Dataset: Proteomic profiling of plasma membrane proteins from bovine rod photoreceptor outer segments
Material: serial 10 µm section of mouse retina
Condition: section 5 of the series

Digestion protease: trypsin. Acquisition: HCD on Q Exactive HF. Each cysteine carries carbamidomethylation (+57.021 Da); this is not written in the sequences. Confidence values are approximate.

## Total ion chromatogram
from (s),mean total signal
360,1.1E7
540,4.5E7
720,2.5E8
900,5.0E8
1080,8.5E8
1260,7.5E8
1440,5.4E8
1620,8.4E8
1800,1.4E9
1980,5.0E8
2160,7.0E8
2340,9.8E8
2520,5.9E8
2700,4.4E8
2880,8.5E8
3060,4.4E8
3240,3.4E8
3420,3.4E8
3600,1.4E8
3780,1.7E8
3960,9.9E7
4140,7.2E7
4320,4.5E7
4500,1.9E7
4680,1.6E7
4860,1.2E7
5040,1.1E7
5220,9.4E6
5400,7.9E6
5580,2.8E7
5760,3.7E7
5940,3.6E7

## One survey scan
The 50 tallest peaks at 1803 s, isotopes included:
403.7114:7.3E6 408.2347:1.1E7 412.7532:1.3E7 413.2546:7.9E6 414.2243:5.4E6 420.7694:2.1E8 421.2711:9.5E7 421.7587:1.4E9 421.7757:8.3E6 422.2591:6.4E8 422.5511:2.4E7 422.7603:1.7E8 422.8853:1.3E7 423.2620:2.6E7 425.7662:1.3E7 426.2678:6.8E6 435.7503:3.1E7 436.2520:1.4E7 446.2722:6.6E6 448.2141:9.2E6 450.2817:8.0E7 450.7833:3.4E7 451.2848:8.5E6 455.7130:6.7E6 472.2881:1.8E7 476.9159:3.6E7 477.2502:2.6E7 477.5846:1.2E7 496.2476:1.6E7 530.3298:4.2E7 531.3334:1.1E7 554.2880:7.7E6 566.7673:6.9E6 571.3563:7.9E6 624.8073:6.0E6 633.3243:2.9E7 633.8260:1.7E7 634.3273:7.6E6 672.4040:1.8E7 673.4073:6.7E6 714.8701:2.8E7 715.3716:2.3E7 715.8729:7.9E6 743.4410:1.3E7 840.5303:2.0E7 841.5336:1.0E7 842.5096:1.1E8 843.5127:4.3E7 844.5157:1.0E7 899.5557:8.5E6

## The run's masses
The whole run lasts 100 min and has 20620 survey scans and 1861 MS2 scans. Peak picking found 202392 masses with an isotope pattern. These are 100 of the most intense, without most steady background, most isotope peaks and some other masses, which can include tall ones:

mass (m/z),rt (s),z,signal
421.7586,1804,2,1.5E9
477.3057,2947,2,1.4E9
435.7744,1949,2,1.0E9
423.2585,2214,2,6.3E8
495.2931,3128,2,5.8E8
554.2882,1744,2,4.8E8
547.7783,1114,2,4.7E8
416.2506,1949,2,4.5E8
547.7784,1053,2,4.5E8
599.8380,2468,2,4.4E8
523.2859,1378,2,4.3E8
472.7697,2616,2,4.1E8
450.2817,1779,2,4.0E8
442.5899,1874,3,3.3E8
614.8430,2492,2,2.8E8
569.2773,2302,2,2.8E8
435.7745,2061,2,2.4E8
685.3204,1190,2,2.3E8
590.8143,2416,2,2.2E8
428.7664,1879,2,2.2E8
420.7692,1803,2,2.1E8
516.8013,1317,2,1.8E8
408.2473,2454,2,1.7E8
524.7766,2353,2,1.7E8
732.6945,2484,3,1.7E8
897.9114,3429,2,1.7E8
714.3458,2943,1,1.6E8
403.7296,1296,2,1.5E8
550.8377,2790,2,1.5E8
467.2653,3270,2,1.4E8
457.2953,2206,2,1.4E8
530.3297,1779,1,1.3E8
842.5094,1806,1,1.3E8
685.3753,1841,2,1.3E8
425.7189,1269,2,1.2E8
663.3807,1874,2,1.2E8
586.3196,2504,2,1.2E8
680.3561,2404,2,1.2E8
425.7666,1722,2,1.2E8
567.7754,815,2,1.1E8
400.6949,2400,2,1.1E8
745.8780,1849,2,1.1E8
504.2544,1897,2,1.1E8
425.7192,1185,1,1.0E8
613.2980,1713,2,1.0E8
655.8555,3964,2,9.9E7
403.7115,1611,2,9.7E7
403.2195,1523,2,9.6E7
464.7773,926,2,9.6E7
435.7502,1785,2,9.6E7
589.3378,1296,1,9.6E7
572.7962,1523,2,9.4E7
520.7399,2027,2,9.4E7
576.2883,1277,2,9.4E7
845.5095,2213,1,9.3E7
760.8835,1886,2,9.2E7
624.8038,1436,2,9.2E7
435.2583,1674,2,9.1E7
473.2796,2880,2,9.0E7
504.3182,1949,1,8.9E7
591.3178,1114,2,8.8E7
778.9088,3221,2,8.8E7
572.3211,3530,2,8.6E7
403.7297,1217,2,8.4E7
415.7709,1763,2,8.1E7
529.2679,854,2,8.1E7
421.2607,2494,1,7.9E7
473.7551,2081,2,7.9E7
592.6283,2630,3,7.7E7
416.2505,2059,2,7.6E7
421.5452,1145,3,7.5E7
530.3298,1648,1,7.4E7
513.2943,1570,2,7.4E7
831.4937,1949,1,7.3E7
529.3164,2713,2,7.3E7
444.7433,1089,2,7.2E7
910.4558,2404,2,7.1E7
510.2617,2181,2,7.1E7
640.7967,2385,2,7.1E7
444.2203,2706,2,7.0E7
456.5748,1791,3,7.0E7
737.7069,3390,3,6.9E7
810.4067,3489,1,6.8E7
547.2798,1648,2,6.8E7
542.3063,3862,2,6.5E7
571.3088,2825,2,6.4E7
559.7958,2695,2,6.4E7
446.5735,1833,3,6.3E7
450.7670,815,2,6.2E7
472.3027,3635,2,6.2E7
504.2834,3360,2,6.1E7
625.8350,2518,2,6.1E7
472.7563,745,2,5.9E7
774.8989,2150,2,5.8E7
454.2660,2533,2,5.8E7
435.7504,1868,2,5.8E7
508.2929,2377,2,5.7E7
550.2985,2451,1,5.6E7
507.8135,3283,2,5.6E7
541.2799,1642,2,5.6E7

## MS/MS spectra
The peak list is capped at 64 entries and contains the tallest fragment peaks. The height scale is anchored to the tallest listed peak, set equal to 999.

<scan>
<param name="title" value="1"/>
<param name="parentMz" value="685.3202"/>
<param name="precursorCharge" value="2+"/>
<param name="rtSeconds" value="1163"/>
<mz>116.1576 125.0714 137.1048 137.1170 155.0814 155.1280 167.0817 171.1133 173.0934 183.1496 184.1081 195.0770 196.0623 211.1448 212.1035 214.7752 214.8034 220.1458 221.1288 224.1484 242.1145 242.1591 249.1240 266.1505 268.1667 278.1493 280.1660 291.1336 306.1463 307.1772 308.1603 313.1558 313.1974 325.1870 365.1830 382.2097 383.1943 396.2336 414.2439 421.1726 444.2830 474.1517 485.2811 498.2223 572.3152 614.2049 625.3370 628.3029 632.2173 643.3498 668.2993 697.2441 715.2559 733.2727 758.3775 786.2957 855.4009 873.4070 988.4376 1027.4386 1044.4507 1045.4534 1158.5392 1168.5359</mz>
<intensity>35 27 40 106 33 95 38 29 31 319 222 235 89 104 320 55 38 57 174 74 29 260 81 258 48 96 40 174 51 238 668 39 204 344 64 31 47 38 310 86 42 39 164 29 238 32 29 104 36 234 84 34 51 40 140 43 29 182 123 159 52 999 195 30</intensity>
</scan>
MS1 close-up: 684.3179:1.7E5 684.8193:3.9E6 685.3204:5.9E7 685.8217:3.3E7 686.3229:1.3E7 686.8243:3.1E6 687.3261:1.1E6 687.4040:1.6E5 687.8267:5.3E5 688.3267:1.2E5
Potential peptides: {"NPLGDDDASATASK[Label:13C(6)15N(2)]": "firm, 99%"}
Protein: Rhodopsin (Rho, P15409)
Fragment ions:
| m/z | ion |
|---|---|
| 1045.4534 | y11 |
| 308.1603 | b3-NH3 |
| 325.1870 | b3 |
| 212.1035 | b2 |
| 183.1496 | PL-CO internal |
| 414.2439 | y4 |
| 242.1591 | y2 |
| 572.3152 | y6 |
| 307.1772 | b3-H2O |
| 195.0770 | b2-NH3 |
| 643.3498 | y7 |
| 184.1081 | a2 |
| 313.1974 | y3 |
| 1158.5392 | y12 |
| 873.4070 | y9 |
| 485.2811 | y5 |
| 1027.4386 | y11-H2O |
| 758.3775 | y8 |
| 988.4376 | y10 |
| 137.1170 | y1-H2O |
| 211.1448 | PL internal |
| 628.3029 | y13²⁺ |
| 155.1280 | y1 |
| 224.1484 | y2-H2O |
| 365.1830 | b4-NH3 |
| 268.1667 | PLG internal |
| 383.1943 | PLGD internal |
| 396.2336 | y4-H2O |
| 155.0814 | AT-H2O internal |
| 173.0934 | AT internal |
| 382.2097 | b4 |
| 855.4009 | y9-H2O |
| 625.3370 | y7-H2O |
| 171.1133 | LG internal |
| 498.2223 | PLGDD internal |

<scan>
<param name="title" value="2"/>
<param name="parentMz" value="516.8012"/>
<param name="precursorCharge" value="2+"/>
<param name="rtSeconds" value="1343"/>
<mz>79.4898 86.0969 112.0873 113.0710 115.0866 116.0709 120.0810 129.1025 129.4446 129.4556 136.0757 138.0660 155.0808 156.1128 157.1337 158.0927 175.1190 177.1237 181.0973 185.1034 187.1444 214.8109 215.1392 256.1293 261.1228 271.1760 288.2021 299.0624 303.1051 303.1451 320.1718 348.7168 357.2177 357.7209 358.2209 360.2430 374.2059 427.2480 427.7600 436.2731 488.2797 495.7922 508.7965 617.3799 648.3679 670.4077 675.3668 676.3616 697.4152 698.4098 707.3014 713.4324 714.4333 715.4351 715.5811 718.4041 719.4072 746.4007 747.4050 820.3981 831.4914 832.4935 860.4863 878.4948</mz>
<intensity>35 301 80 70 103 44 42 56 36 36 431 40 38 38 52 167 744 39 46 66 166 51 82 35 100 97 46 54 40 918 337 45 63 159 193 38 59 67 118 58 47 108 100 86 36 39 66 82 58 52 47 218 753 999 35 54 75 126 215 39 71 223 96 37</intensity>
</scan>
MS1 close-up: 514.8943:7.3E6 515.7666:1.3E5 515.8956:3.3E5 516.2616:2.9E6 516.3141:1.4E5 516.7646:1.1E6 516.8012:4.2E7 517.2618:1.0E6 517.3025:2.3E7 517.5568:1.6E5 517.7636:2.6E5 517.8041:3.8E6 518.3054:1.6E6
Potential peptides: {"YRPGTVALR": "good, 85%"}
Protein: Histone H3.3 (H3-3a, P84244) (or a close relative)
Fragment ions:
| m/z | ion |
|---|---|
| 303.1451 | b2-NH3 |
| 175.1190 | y1 |
| 136.0757 | imm(Y) |
| 320.1718 | b2 |
| 86.0969 | imm(L/I) |
| 713.4324 | y7 |
| 158.0927 | y1-NH3 |
| 271.1760 | y2-NH3 |
| 112.0873 | imm(R-NH3) |
| 357.2177 | y7²⁺ |
| 288.2021 | y2 |
| 256.1293 | PGT internal |

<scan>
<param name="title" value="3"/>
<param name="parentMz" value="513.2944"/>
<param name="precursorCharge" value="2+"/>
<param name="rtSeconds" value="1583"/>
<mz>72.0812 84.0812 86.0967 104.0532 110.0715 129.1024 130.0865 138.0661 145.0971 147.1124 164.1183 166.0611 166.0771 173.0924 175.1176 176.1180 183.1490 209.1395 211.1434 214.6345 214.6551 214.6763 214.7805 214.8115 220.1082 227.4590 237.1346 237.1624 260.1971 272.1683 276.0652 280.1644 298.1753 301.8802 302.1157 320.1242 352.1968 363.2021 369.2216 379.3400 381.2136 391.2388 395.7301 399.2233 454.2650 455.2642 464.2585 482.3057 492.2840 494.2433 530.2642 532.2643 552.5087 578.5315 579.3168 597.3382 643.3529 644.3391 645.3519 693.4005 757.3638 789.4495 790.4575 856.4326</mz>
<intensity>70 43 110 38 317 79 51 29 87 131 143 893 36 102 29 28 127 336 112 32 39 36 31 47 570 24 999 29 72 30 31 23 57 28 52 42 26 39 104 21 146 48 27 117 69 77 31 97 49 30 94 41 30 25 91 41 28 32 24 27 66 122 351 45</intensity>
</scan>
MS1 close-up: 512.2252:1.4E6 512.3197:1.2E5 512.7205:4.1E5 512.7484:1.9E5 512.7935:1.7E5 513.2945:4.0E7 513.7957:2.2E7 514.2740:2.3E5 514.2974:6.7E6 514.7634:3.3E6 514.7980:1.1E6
Potential peptides: {"VHPISTMIK": "firm, 99%"}
Protein: L-lactate dehydrogenase A chain (Ldha, P06151)
Fragment ions:
| m/z | ion |
|---|---|
| 237.1346 | b2 |
| 209.1395 | a2 |
| 110.0715 | imm(H) |
| 147.1124 | y1 |
| 789.4495 | y7 |
| 399.2233 | PIST internal |
| 86.0967 | imm(L/I) |
| 530.2642 | PISTM internal |
| 579.3168 | y5 |
| 129.1024 | y1-H2O |
| 260.1971 | y2 |
| 72.0812 | imm(V) |
| 298.1753 | PIS internal |
| 130.0865 | y1-NH3 |
| 492.2840 | y4 |
| 391.2388 | y3 |
| 84.0812 | imm(K-NH3) |
| 104.0532 | imm(M) |
| 643.3529 | PISTMI internal |
| 280.1644 | PIS-H2O internal |

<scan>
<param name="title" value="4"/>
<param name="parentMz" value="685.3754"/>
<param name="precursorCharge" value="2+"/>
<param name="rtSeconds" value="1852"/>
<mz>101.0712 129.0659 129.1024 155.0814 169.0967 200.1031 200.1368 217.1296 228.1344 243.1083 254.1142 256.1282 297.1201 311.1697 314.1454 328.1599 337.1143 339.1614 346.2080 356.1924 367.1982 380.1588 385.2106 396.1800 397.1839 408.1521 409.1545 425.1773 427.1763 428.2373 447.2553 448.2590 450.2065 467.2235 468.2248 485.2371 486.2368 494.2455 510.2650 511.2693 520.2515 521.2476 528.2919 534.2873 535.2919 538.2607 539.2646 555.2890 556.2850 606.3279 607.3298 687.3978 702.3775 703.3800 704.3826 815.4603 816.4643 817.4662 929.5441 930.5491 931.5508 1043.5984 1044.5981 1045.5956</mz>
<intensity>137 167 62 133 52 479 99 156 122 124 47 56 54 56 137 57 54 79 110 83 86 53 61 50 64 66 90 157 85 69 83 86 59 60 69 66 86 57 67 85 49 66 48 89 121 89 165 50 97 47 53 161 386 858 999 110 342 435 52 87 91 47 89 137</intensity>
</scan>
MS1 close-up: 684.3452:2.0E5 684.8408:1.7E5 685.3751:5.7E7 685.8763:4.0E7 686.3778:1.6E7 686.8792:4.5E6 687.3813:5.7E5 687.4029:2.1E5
Potential peptides: {"GAAQNIIPASTGAAK": "firm, 99%"}
Protein: Glyceraldehyde-3-phosphate dehydrogenase (Gapdh, P16858)
Fragment ions:
| m/z | ion |
|---|---|
| 200.1031 | b3 |
| 702.3775 | y8 |
| 129.0659 | b2 |
| 425.1773 | b5-NH3 |
| 101.0712 | a2 |
| 314.1454 | AQN internal |
| 815.4603 | y9 |
| 346.2080 | y4 |
| 534.2873 | y6 |
| 538.2607 | b6-NH3 |
| 356.1924 | QNI internal |
| 447.2553 | y5 |
| 485.2371 | PASTGA internal |
| 129.1024 | y1-H2O |
| 328.1599 | b4 |
| 256.1282 | PAS internal |
| 555.2890 | b6 |

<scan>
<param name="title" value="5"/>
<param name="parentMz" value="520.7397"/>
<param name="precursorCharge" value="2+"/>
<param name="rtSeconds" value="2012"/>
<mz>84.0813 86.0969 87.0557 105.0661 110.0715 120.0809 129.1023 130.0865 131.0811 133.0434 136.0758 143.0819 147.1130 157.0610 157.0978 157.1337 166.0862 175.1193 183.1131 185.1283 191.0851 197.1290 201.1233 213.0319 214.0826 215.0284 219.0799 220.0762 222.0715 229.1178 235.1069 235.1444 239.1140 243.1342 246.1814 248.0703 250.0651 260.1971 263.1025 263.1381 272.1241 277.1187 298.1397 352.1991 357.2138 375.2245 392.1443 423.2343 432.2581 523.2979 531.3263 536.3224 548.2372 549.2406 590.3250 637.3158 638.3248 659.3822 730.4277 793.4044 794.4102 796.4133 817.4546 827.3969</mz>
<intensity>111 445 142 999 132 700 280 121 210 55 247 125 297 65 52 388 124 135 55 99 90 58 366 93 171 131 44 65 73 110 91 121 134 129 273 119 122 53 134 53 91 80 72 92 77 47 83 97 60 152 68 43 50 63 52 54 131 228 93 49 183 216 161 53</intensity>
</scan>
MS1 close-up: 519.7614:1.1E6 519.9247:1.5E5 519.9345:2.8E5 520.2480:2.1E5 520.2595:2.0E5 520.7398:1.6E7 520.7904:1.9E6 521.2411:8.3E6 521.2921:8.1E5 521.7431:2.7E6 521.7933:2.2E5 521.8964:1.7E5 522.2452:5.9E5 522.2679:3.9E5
Potential peptides: {"SCGVDFEVK": "firm, 98%"}
Protein: S-arrestin (Sag, P20443)
Fragment ions:
| m/z | ion |
|---|---|
| 120.0809 | imm(F) |
| 147.1130 | y1 |
| 129.1023 | y1-H2O |
| 246.1814 | y2 |
| 130.0865 | y1-NH3 |
| 248.0703 | b2 |
| 84.0813 | imm(K-NH3) |
| 357.2138 | y3-H2O |
| 220.0762 | a2 |
| 133.0434 | imm(C(cam)) |
| 637.3158 | y5 |
| 793.4044 | y7 |
| 375.2245 | y3 |

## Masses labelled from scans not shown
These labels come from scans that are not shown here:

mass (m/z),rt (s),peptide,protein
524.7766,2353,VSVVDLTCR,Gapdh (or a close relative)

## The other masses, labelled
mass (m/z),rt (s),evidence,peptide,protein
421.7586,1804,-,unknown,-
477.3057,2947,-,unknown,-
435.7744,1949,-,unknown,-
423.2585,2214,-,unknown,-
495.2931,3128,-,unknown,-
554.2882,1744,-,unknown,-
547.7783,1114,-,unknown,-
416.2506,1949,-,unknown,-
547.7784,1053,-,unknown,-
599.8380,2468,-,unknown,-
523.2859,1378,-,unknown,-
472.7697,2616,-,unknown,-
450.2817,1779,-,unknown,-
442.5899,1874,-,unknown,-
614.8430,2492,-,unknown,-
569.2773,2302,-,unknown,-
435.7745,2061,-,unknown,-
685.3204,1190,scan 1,NPLGDDDASATASK[Label:13C(6)15N(2)],Rho
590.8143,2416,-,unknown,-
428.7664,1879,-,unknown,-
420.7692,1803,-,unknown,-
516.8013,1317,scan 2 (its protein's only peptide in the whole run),YRPGTVALR,H3-3a (or a close relative) (rests on one peptide)
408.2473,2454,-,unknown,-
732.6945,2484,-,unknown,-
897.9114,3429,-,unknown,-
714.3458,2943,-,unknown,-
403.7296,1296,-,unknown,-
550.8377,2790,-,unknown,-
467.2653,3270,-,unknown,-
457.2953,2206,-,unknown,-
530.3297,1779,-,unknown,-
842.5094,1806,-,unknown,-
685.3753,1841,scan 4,GAAQNIIPASTGAAK,Gapdh
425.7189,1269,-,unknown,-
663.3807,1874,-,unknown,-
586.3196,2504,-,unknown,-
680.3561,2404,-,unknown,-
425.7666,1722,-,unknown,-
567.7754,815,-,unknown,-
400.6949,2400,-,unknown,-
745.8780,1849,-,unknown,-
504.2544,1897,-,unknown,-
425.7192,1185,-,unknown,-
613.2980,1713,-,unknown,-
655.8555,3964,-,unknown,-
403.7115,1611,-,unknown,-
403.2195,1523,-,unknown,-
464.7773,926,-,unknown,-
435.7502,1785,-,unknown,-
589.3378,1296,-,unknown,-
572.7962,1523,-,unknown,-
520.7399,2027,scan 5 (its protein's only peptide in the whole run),SCGVDFEVK,Sag (rests on one peptide)
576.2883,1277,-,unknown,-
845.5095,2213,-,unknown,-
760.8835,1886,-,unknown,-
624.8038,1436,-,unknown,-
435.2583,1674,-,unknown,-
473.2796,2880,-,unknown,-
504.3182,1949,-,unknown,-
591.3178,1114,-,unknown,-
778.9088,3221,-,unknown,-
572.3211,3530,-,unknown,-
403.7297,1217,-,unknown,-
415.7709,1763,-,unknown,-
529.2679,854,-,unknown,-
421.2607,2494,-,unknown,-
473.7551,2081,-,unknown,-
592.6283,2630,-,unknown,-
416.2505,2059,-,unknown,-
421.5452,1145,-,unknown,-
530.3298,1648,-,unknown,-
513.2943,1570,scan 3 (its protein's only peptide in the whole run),VHPISTMIK,Ldha (rests on one peptide)
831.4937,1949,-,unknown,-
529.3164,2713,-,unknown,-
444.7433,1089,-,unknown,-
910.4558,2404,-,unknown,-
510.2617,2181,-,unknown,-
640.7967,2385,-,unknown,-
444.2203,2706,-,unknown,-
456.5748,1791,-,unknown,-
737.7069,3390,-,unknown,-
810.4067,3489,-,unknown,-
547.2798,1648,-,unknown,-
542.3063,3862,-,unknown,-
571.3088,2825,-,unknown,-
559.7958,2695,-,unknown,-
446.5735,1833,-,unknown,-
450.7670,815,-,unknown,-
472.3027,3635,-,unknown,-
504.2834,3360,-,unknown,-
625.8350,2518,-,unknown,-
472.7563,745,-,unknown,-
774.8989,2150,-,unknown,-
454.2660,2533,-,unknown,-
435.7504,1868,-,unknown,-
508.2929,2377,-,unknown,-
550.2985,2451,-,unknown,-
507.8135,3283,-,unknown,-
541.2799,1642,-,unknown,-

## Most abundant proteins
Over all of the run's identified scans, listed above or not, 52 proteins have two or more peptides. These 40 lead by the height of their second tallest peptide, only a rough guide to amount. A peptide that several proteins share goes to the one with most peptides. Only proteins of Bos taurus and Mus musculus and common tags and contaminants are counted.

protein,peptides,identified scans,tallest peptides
"Glyceraldehyde-3-phosphate dehydrogenase (Gapdh, P16858)",2,8,1.7E8 1.3E8
"ADP/ATP translocase 2 (Slc25a5, P51881) (or a close relative)",4,13,2.4E7 1.7E7 6.3E6
"Heat shock protein HSP 90-alpha (Hsp90aa1, P07901)",4,20,1.2E7 8.1E6 7.5E6
"Fructose-bisphosphate aldolase A (Aldoa, P05064)",2,14,1.9E7 7.6E6
"Retinal-specific phospholipid-transporting ATPase ABCA4 (Abca4, O35600)",5,30,8.5E6 7.2E6 6.9E6
"Transmembrane protein 237 (Tmem237, Q3V0J1)",3,17,7.5E6 6.0E6 2.7E6
"Heterogeneous nuclear ribonucleoprotein U (Hnrnpu, Q8VEK3)",3,6,3.5E7 6.0E6 2.1E6
"Malate dehydrogenase, mitochondrial (Mdh2, P08249)",4,9,6.3E6 5.5E6 5.1E6
"Prominin-1 (Prom1, O54990)",3,14,1.1E7 4.8E6 1.8E6
"Sodium/potassium-transporting ATPase subunit alpha-3 (Atp1a3, Q6PIC6)",2,3,7.9E6 4.8E6
"Meckelin (Tmem67, Q8BR76)",4,17,6.8E6 4.7E6 3.0E6
"Recoverin (Rcvrn, P34057)",2,12,1.9E7 4.7E6
"ADP/ATP translocase 1 (Slc25a4, P48962)",2,10,1.4E7 4.7E6
"Pyruvate kinase PKM (Pkm, P52480)",3,5,5.6E7 3.4E6 5.1E5
"Cadherin-related family member 1 (Cdhr1, Q8VHP6)",5,16,8.6E6 3.3E6 2.7E6
"GTP-binding nuclear protein Ran (Ran, P62827)",2,3,8.2E6 3.3E6
"Ubiquitin-like modifier-activating enzyme 1 (Uba1, Q02053)",2,3,3.9E6 3.1E6
"Glycogen phosphorylase, muscle form (Pygm, Q9WUB3)",2,4,3.6E6 2.8E6
"Rhodopsin (Rho, P15409)",3,86,2.3E8 2.7E6 1.1E6
"ATP synthase F(1) complex subunit alpha, mitochondrial (Atp5f1a, Q03265)",2,18,2.4E7 2.2E6
"Elongation factor 1-alpha 1 (Eef1a1, P10126)",2,7,4.3E7 2.1E6
"Myelin expression factor 2 (Myef2, Q8C854)",2,2,3.0E6 2.1E6
"ATP synthase F(1) complex subunit gamma, mitochondrial (Atp5f1c, Q91VR2)",2,8,3.3E6 2.0E6
"Fructose-bisphosphate aldolase C (Aldoc, P05063)",2,3,3.1E6 2.0E6
"Matrin-3 (Matr3, Q8K310)",2,2,2.0E6 1.9E6
"Long-chain-fatty-acid--CoA ligase 6 (Acsl6, Q91WC3)",3,3,3.5E6 1.6E6 6.5E5
"Vesicle-fusing ATPase (Nsf, P46460)",3,6,6.4E6 1.4E6 0
"T-complex protein 1 subunit theta (Cct8, P42932)",2,3,3.9E6 1.4E6
"Protein disulfide-isomerase (P4hb, P09103)",3,3,1.7E6 1.2E6 4.6E5
"Stress-induced-phosphoprotein 1 (Stip1, Q60864)",3,5,2.2E6 1.1E6 9.9E5
"Catenin alpha-1 (Ctnna1, P26231)",2,2,1.4E6 1.1E6
"Large ribosomal subunit protein eL13 (Rpl13, P47963)",2,2,1.3E6 1.1E6
"Neural cell adhesion molecule 1 (Ncam1, P13595)",2,3,1.5E6 1.0E6
"Calreticulin (Calr, P14211)",2,5,5.9E6 8.7E5
"ATP-dependent 6-phosphofructokinase, platelet type (Pfkp, Q9WUA3)",2,7,1.8E6 6.9E5
"U5 small nuclear ribonucleoprotein 200 kDa helicase (Snrnp200, Q6P4T2)",2,2,7.1E5 6.1E5
"DNA damage-binding protein 1 (Ddb1, Q3U1J4)",2,2,1.6E6 6.0E5
"Transitional endoplasmic reticulum ATPase (Vcp, Q01853)",2,2,2.8E6 5.6E5
"Histone deacetylase 2 (Hdac2, P70288)",2,2,6.3E5 5.4E5
"Rootletin (Crocc, Q8CJ40)",2,2,5.9E5 5.2E5